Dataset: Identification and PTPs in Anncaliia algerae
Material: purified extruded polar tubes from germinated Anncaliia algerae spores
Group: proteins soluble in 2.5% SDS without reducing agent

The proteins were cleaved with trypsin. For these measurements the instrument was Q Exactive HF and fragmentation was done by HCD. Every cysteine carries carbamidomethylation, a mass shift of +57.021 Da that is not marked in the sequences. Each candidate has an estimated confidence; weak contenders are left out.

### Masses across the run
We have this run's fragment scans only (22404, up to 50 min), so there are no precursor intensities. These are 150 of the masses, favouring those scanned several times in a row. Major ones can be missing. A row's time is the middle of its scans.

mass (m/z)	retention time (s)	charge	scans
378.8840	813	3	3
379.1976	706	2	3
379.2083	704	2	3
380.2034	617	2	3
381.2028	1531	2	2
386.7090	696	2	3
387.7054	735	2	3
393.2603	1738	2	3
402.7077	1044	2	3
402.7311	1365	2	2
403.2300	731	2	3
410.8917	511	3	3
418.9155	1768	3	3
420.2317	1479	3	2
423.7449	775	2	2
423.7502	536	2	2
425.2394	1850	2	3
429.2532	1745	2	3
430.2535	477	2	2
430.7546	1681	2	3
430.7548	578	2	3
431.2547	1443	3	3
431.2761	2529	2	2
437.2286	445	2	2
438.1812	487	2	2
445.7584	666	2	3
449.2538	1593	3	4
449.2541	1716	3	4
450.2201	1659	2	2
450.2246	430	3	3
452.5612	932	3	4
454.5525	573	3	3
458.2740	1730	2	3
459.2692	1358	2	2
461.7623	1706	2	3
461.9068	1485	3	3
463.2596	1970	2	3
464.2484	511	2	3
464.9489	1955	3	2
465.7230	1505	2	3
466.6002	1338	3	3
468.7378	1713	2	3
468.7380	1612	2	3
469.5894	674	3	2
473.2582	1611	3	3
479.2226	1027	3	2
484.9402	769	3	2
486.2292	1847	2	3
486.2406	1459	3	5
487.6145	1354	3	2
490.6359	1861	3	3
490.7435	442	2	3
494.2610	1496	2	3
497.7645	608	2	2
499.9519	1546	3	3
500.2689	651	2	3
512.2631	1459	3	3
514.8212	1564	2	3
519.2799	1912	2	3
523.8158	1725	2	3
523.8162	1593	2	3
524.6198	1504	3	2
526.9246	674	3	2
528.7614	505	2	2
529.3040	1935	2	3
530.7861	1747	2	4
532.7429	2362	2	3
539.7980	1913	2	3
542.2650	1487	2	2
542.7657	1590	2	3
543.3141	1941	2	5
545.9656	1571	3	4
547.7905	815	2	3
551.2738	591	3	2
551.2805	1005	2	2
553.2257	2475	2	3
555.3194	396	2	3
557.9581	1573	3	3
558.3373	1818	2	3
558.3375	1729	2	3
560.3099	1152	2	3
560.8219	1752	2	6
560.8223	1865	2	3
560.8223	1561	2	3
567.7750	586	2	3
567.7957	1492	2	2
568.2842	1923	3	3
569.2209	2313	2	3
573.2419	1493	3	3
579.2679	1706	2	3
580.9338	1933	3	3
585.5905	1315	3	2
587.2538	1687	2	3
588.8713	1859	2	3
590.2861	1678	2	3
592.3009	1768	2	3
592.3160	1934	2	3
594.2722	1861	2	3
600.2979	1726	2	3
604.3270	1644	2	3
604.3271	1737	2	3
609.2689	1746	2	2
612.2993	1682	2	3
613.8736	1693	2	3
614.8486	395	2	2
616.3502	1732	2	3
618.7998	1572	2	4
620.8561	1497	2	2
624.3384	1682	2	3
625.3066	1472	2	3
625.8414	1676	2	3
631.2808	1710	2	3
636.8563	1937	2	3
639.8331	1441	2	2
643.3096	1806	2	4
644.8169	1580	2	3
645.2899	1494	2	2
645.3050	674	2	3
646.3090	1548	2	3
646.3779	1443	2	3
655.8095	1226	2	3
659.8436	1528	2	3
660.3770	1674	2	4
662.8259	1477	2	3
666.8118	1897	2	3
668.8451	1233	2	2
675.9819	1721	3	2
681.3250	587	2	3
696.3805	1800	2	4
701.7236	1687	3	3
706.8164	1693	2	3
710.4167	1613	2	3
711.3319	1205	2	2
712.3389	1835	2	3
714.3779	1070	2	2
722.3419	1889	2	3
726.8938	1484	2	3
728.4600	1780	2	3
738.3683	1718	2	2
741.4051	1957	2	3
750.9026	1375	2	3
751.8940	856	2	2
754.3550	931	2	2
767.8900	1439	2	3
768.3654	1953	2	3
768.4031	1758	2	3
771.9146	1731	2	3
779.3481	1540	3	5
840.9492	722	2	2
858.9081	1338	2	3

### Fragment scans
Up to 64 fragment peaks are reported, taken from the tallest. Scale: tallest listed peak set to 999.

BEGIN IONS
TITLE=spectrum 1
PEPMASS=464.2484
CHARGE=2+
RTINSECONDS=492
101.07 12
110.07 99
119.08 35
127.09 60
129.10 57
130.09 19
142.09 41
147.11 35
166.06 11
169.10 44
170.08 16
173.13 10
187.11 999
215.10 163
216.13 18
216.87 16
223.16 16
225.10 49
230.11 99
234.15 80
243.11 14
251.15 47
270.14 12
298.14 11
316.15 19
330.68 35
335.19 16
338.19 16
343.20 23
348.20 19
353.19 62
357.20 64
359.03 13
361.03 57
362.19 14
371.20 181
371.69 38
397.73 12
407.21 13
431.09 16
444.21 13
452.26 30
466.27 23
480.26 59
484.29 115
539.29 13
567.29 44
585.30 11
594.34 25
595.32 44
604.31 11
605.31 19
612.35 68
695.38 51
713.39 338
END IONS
Peak annotations:
y1	147.11
y2	234.15
y3	371.20
y4	484.29
y5	612.35
y6	713.39
y6^2	357.20
b2	215.10
b3	316.15
y1-18	129.10
y1-17	130.09
y2-18	216.13
y3-18	353.19
y4-18	466.27
y5-18	594.34
y5-17	595.32
y6-18	695.38
y6-18^2	348.20
y7-18^2	397.73
b3-18	298.14
a2	187.11
internal IH-28	223.16
internal HS	225.10
internal TQ	230.11
internal IH	251.15
internal TQI	343.20
internal TQIH	480.26
imm. Q	101.07
imm. H	110.07
Putative peptide: DVTQIHSK, 99%

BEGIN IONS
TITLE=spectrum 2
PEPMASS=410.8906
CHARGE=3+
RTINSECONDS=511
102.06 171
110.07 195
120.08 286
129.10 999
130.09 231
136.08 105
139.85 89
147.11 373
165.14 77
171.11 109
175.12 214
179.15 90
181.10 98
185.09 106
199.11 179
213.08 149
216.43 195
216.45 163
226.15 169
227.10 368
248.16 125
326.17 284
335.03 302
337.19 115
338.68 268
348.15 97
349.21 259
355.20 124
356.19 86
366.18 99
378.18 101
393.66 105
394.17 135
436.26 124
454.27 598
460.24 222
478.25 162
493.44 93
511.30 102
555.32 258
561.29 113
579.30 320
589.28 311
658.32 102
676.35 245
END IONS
Peak annotations:
y1	147.11
y2	248.16
y3	349.21
y4	478.25
y5	579.30
y6	676.35
y6^2	338.68
b2	226.15
b3	355.20
b4	454.27
b5	555.32
y1-18	129.10
y1-17	130.09
y4-18	460.24
y5-18	561.29
b3-18	337.19
b4-18	436.26
internal TP-28	171.11
internal TP-18	181.10
internal TP	199.11
internal PE	227.10
internal PEV	326.17
imm. E	102.06
Putative peptide: KPEVTPTETTK, 99%

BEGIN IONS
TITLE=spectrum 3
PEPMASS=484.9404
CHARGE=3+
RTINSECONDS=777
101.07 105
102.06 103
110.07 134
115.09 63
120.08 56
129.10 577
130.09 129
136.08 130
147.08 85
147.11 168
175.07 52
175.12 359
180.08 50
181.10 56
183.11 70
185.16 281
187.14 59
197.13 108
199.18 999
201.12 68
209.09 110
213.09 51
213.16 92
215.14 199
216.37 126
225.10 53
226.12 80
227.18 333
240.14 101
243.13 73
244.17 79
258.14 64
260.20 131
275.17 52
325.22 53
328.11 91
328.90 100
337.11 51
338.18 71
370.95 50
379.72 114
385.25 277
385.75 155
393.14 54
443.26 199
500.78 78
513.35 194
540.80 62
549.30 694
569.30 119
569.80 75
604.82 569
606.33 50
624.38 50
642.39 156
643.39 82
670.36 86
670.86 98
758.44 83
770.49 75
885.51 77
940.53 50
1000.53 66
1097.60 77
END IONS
Peak annotations:
y1	175.12
y3	385.25
y4	513.35
y5	642.39
y6	770.49
y6^2	385.75
y7	885.51
y7^2	443.26
y8	1000.53
y8^2	500.78
y9	1097.60
y9^2	549.30
y11^2	670.36
b2	227.18
y5-18	624.38
y10-18^2	604.82
a2	199.18
internal PD	213.09
internal IE-28	215.14
internal KE-18	240.14
internal IE	243.13
internal KE	258.14
internal PDD	328.11
imm. E	102.06
y11^2 13C	670.86
Putative peptide: IIEPDDKEKPLR, 99%

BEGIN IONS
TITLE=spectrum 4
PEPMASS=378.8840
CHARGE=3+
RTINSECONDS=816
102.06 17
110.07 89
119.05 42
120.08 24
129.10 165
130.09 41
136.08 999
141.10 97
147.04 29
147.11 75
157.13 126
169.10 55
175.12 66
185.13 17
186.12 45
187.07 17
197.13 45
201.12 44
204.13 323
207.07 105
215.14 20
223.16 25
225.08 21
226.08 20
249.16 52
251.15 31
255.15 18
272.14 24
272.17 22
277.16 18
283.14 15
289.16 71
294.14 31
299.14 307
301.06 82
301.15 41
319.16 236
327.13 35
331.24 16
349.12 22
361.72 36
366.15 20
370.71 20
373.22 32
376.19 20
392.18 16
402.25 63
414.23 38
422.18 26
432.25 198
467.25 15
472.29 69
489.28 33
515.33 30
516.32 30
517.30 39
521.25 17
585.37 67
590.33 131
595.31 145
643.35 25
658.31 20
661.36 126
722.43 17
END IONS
Peak annotations:
y1	175.12
y2	272.17
y3	373.22
y4	472.29
y5	585.37
y6	722.43
y6^2	361.72
b2	185.13
b8^2	432.25
y2-17	255.15
y8-17^2	467.25
a2	157.13
imm. H	110.07
Putative peptide: ALNNHLVTPR, 99%

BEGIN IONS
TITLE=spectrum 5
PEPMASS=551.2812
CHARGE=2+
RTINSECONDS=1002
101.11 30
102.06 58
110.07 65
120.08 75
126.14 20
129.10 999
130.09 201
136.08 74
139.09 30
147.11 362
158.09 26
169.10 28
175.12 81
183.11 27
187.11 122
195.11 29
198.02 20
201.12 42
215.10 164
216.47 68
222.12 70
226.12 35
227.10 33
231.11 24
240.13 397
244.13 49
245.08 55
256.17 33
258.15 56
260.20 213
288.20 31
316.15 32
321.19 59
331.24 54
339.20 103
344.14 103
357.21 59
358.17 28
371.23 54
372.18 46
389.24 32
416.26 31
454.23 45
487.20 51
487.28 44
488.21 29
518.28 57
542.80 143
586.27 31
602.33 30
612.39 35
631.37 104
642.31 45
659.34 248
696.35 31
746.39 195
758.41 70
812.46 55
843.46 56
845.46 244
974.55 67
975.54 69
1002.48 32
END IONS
Peak annotations:
y1	175.12
y4	416.26
y6	602.33
y7	659.34
y8	758.41
y10	1002.48
b2	215.10
b3	344.14
y1-17	158.09
y7-17	642.31
a2	187.11
a3	316.15
imm. E	102.06
Putative peptide: VDEVGGEALGR, 99%

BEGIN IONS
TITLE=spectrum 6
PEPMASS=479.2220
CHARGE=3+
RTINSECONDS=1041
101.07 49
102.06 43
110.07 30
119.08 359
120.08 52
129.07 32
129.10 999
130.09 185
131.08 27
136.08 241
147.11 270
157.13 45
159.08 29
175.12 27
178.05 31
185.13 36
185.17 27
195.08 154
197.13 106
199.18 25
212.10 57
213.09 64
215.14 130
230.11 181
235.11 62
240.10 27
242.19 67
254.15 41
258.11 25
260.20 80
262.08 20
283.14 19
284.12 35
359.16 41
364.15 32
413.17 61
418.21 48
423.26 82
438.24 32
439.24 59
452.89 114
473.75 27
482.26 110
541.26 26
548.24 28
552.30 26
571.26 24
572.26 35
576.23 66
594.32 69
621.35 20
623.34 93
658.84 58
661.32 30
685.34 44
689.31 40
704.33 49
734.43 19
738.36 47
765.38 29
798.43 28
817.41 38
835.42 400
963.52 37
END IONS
Peak annotations:
y1	147.11
y3	438.24
y5	704.33
y6	817.41
y1-18	129.10
y1-17	130.09
a1	102.06
a2	215.14
imm. Q	101.07
imm. H	110.07
imm. Y	136.08
Putative peptide: EITCDLEHYQK, 90%

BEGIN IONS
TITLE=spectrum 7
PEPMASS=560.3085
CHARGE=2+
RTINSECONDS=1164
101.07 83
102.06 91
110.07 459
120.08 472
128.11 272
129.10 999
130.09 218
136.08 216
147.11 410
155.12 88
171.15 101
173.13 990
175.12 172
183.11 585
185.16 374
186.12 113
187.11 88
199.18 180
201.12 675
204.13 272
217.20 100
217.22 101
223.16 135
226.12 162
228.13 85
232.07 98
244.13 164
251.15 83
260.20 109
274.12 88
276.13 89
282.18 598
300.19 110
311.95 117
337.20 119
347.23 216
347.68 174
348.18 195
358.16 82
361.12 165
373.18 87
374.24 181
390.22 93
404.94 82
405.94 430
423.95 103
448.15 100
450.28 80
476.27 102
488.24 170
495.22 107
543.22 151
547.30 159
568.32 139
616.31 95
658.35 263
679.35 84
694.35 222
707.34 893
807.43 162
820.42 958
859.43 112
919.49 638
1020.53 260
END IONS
Peak annotations:
y1	147.11
y2	260.20
y3	347.23
y4	476.27
y5	547.30
y6	707.34
y7	820.42
y8	919.49
y9	1020.53
b2	201.12
b3	300.19
y1-18	129.10
y1-17	130.09
b2-18	183.11
b3-18	282.18
a2	173.13
internal CA	232.07
internal IC	274.12
internal CAE	361.12
imm. E	102.06
Putative peptide: VTVICAESIK, 99%

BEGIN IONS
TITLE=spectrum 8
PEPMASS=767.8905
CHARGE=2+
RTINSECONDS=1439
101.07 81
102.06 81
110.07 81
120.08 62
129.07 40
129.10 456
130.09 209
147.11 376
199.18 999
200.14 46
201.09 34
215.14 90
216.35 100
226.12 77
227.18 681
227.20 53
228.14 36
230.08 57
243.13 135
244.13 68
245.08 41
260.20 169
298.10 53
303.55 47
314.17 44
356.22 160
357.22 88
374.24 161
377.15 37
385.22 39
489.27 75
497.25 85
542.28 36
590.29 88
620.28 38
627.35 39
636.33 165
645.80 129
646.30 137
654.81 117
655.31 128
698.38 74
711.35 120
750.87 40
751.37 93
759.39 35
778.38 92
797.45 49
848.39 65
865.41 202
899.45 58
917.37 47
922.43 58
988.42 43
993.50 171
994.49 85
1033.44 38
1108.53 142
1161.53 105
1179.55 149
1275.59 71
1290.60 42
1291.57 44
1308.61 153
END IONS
Peak annotations:
y1	147.11
y2	260.20
y3	374.24
y4	489.27
y5	636.33
y6	751.37
y7	865.41
y8	993.50
y8^2	497.25
y9	1108.53
y10	1179.55
y10^2	590.29
y11	1308.61
y11^2	654.81
y12^2	711.35
b2	227.18
b3	356.22
b5	542.28
b8	899.45
b10	1161.53
b11	1275.59
y1-18	129.10
y1-17	130.09
y3-17	357.22
y11-18	1290.60
y11-17	1291.57
y11-18^2	645.80
y11-17^2	646.30
a2	199.18
precursor-17^2	759.39
internal NL-28	200.14
internal EA	201.09
internal LE-28	215.14
internal NL	228.14
internal ND	230.08
internal LE	243.13
internal DK	244.13
internal NDF	377.15
imm. E	102.06
imm. F	120.08
y11^2 13C	655.31
Putative peptide: LLEADKNDFDNLK, 99%

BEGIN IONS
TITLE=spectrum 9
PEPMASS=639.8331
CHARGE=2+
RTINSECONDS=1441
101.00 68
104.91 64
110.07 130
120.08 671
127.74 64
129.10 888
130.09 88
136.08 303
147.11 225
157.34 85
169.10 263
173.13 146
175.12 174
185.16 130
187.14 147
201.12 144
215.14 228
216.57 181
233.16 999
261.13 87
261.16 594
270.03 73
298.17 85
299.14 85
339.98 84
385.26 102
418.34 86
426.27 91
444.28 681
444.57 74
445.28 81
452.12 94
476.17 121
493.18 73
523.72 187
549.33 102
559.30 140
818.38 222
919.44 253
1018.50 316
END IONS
Peak annotations:
y1	147.11
y4	444.28
y5	559.30
y8	818.38
y9	919.44
y10	1018.50
b2	261.16
y1-18	129.10
y1-17	130.09
y4-18	426.27
a2	233.16
internal VT-28	173.13
internal VT	201.12
internal PSI	298.17
imm. F	120.08
Putative peptide: FIVTGSDDPSIK, 99%

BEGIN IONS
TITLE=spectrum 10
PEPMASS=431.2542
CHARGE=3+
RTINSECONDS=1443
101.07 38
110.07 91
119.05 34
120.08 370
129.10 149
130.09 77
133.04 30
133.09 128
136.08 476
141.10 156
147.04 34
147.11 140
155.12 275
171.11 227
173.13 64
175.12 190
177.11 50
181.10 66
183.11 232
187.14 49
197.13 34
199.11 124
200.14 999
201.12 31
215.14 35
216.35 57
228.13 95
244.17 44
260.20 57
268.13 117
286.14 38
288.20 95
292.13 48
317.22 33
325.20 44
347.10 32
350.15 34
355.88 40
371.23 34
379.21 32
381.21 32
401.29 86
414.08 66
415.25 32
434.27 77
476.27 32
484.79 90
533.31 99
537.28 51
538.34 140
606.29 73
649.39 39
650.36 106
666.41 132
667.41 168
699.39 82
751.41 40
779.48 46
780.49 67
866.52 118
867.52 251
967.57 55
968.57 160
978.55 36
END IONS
Peak annotations:
y1	175.12
y2	288.20
y3	401.29
y4	538.34
y5	666.41
y6	779.48
y7	866.52
y8	967.57
b2	228.13
a2	200.14
internal PTS-18	268.13
internal PTS	286.14
internal IQH	379.21
imm. Q	101.07
imm. H	110.07
Putative peptide: NIPTSIQHIIR, 99%

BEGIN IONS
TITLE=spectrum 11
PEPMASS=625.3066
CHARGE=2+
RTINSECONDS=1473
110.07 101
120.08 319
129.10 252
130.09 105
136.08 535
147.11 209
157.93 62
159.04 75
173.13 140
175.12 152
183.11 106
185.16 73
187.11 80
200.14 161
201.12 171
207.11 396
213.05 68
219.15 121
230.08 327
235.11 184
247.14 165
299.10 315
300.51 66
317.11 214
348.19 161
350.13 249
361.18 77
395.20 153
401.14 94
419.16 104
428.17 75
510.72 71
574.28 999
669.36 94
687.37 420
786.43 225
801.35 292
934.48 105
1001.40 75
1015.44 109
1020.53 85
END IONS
Peak annotations:
y1	147.11
y3	348.19
y5	574.28
y6	687.37
y7	786.43
y9	1020.53
b2	230.08
b3	317.11
y1-18	129.10
y1-17	130.09
y6-18	669.36
b2-17	213.05
b3-18	299.10
internal SF-28	207.11
internal FV-28	219.15
internal SF	235.11
internal FV	247.14
internal PENS	428.17
imm. F	120.08
Putative peptide: DNSFVLPENSK, 99%

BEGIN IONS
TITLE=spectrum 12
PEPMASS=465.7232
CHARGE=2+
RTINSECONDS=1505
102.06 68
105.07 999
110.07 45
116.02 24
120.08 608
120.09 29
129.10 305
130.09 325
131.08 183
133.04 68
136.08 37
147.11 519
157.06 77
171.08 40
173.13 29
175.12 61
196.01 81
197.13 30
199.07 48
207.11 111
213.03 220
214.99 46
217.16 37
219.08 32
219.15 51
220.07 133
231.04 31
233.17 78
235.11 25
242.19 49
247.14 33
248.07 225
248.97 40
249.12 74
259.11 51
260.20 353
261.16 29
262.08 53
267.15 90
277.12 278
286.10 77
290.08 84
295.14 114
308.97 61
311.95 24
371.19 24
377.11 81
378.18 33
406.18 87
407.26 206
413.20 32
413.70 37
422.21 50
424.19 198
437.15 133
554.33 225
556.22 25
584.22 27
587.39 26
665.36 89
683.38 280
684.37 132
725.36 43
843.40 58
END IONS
Peak annotations:
y1	147.11
y2	260.20
y3	407.26
y4	554.33
y5	683.38
y6	843.40
y6^2	422.21
b2	248.07
b3	377.11
y1-18	129.10
y1-17	130.09
y2-18	242.19
y5-18	665.36
y6-18^2	413.20
a2	220.07
internal FL-28	233.17
internal EF-28	249.12
internal EF-18	259.11
internal FL	261.16
internal CE-28	262.08
internal FF-28	267.15
internal EF	277.12
internal CE	290.08
internal FF	295.14
internal EFF-18	406.18
internal EFF	424.19
internal CEF	437.15
imm. E	102.06
imm. F	120.08
imm. C(cam)	133.04
Putative peptide: SCEFFLK, 99%

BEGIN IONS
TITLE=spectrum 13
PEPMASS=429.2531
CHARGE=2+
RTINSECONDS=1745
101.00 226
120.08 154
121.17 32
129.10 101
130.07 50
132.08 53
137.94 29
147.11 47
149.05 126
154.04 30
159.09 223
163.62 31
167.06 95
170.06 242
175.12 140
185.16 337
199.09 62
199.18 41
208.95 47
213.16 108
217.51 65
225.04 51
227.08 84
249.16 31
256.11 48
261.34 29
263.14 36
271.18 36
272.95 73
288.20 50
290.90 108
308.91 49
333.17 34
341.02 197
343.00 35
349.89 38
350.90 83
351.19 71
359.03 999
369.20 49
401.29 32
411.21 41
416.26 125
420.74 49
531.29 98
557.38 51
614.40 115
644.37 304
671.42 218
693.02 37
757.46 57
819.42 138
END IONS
Peak annotations:
y1	175.12
y2	288.20
y3	401.29
y5	557.38
y6	614.40
y7	671.42
y2-17	271.18
precursor-17^2	420.74
imm. W	159.09
Putative peptide: WGGGVLLR, 99%

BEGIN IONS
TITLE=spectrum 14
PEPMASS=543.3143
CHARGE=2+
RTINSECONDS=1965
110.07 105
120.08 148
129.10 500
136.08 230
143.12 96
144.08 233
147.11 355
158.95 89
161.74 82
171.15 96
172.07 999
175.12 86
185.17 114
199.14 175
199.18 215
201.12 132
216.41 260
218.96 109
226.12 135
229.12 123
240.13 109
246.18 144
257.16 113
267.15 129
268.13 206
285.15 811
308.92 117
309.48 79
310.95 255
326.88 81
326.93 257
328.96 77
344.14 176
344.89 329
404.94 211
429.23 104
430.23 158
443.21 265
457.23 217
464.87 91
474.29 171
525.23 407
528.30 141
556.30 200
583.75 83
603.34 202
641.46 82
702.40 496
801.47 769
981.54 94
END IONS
Peak annotations:
y1	147.11
y2	246.18
y4	474.29
y5	603.34
y6	702.40
y7	801.47
b2	172.07
b3	285.15
y1-18	129.10
b3-18	267.15
b3-17	268.13
a2	144.08
a3	257.16
internal VV-28	171.15
internal VV	199.14
internal VE-28	201.12
internal VE	229.12
internal VED	344.14
internal VVED	443.21
internal VEDI	457.23
Putative peptide: NGIVVEDIVK, 99%

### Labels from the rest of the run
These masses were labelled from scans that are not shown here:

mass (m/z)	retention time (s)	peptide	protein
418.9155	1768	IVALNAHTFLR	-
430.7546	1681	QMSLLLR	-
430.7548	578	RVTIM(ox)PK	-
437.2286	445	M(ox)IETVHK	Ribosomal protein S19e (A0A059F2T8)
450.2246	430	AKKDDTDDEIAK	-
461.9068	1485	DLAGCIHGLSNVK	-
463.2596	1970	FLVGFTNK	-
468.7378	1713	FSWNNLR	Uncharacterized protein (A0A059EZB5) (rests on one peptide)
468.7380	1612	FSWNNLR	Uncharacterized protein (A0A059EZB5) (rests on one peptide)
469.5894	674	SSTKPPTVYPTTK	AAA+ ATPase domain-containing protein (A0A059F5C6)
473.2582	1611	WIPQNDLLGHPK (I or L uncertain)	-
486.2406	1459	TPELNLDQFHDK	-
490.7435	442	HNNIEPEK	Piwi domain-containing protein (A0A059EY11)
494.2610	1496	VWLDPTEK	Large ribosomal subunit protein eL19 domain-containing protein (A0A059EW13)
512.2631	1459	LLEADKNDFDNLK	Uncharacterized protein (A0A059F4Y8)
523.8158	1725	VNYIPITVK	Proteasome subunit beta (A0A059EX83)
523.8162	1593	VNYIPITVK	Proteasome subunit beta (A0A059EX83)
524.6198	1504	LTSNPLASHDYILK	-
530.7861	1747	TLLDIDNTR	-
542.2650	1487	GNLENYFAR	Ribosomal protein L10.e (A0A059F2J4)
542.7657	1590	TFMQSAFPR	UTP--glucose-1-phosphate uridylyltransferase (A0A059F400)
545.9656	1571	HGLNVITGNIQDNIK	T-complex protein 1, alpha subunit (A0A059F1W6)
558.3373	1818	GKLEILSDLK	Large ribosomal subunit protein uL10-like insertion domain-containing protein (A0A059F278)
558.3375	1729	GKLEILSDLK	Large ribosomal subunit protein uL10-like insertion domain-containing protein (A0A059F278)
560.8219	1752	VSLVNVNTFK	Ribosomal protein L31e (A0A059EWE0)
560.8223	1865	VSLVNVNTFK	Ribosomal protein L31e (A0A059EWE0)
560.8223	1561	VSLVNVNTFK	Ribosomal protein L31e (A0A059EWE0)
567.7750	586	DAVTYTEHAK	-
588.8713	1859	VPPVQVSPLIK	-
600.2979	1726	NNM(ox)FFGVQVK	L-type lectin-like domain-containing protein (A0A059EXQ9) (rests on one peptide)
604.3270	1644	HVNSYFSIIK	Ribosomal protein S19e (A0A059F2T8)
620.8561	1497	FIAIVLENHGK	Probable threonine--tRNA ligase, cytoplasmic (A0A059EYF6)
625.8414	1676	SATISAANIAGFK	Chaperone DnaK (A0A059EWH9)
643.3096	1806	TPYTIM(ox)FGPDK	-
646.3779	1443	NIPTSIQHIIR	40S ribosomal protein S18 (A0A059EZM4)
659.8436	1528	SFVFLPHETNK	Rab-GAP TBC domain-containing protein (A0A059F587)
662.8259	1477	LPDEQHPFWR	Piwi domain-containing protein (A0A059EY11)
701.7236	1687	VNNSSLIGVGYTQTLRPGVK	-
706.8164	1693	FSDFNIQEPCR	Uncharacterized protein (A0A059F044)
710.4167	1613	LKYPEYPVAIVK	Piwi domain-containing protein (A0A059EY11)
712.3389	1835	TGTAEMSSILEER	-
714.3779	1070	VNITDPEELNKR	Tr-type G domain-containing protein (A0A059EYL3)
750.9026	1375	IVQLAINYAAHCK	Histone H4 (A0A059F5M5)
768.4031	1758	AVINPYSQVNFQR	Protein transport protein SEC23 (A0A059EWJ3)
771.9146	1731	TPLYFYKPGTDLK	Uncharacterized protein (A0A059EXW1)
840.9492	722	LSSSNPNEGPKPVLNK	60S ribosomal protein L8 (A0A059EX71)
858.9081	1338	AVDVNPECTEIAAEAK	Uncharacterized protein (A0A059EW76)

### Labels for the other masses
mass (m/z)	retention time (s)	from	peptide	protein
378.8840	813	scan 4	ALNNHLVTPR	Pyruvate kinase (A0A059F3D0)
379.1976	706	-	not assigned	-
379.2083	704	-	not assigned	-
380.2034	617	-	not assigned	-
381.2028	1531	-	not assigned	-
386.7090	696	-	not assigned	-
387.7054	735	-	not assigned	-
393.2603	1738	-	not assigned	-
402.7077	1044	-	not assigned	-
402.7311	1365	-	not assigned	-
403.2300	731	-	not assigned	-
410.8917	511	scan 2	KPEVTPTETTK	Polar tube protein 2 (A0A059EWU7)
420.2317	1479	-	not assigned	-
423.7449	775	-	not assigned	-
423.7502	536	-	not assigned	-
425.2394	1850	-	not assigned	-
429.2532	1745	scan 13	WGGGVLLR	60S ribosomal protein L8 (A0A059EX71)
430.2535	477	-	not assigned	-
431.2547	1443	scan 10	NIPTSIQHIIR	40S ribosomal protein S18 (A0A059EZM4)
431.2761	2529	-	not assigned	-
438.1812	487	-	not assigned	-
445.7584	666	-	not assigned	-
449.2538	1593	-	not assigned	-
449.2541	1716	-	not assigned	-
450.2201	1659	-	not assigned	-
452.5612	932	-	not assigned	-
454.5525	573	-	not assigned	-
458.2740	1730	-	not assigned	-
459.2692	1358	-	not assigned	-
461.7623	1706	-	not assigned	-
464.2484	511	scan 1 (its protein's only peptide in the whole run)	DVTQIHSK	40S ribosomal protein S17 (A0A059F393) (rests on one peptide)
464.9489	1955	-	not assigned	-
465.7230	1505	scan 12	SCEFFLK	Ribosomal protein L22 (A0A059F431)
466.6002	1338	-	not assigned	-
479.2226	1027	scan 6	EITCDLEHYQK	Importin N-terminal domain-containing protein (A0A059EZI2)
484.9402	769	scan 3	IIEPDDKEKPLR	Uncharacterized protein (A0A059F044)
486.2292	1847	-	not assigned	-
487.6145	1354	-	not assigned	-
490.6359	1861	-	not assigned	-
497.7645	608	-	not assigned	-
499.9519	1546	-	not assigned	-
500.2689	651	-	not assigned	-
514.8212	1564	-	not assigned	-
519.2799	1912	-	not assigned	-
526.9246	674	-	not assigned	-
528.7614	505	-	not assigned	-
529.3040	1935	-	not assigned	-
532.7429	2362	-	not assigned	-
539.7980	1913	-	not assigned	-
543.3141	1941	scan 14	NGIVVEDIVK	Plectin/eS10 N-terminal domain-containing protein (A0A059F2F8)
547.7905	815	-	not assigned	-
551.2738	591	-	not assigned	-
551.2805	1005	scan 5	VDEVGGEALGR	Hemoglobin fetal subunit beta (P02081) of Bos taurus (or a close relative), a contaminant
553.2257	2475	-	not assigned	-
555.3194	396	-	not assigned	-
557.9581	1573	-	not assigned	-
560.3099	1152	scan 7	VTVICAESIK	Ribosomal protein L13 (A0A059F2R5)
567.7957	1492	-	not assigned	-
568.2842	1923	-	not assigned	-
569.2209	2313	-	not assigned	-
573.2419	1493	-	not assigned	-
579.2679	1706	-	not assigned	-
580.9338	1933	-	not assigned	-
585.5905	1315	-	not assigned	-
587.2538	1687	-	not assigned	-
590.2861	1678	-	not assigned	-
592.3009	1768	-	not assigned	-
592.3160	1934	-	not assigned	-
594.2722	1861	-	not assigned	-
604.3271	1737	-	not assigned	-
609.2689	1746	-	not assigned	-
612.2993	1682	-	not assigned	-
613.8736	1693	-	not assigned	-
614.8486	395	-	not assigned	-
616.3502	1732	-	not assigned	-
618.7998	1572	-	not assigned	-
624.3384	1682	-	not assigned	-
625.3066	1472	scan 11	DNSFVLPENSK	SEC63 domain-containing protein (A0A059EZ59)
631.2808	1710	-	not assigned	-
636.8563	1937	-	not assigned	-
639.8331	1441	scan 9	FIVTGSDDPSIK	Coatomer WD associated region domain-containing protein (A0A059EY12)
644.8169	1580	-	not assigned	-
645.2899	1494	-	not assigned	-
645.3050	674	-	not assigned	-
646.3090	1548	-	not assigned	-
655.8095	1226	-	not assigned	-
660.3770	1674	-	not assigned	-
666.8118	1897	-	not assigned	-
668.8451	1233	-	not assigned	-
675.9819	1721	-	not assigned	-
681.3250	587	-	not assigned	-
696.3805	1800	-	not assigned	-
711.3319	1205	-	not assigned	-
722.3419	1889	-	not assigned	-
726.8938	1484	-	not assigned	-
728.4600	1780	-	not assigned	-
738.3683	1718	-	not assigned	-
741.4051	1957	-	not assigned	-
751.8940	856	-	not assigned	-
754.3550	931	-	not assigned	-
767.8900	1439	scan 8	LLEADKNDFDNLK	Uncharacterized protein (A0A059F4Y8)
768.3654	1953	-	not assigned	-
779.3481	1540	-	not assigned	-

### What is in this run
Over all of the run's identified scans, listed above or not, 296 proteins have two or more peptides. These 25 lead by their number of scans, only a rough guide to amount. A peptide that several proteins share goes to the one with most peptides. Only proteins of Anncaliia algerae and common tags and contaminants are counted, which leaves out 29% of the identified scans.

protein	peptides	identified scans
Piwi domain-containing protein (H312_02661, A0A059EY11)	19	38
Chaperone DnaK (H312_03534, A0A059EWH9)	20	36
Uncharacterized protein (H312_00433, A0A059F5D5)	18	34
Transitional endoplasmic reticulum ATPase (H312_01968, A0A059F104)	19	28
Uncharacterized protein (H312_01427, A0A059F1T9)	18	26
Elongation factor 2 (H312_02739, A0A059EXU3)	16	24
Sorting nexin/Vps5-like C-terminal domain-containing protein (H312_02974, A0A059EY26)	14	24
Uncharacterized protein (H312_01970, A0A059F044)	15	23
Uncharacterized protein (H312_03032, A0A059EXF8)	15	22
Uncharacterized protein (H312_00434, A0A059F4Y8)	14	22
60S ribosomal protein L8 (H312_03262, A0A059EX71)	12	22
Actin-2 (H312_02253, A0A059F032)	11	22
Hsp70-like protein (H312_02450, A0A059EYP3)	16	21
40S ribosomal protein S3 (H312_02565, A0A059EYZ1)	9	21
Uncharacterized protein (H312_00432, A0A059F4P1)	8	21
Bromo domain-containing protein (H312_02738, A0A059EYC7)	17	19
Ribosomal protein L31e (H312_03383, A0A059EWE0)	4	18
Tr-type G domain-containing protein (H312_02492, A0A059EYL3)	11	17
PH domain-containing protein (H312_03647, A0A059EVN3)	9	17
Histone H2A (H312_02528, A0A059EZ12)	7	17
Large ribosomal subunit protein uL15/eL18 domain-containing protein (H312_03541, A0A059EWK5)	5	17
Glucose-6-phosphate isomerase (H312_01337, A0A059F2N0)	14	16
Core Histone H2A/H2B/H3 domain-containing protein (H312_03115, A0A059EXP7)	8	16
UTP--glucose-1-phosphate uridylyltransferase (H312_00480, A0A059F400)	7	16
Large ribosomal subunit protein uL10-like insertion domain-containing protein (H312_01363, A0A059F278)	6	16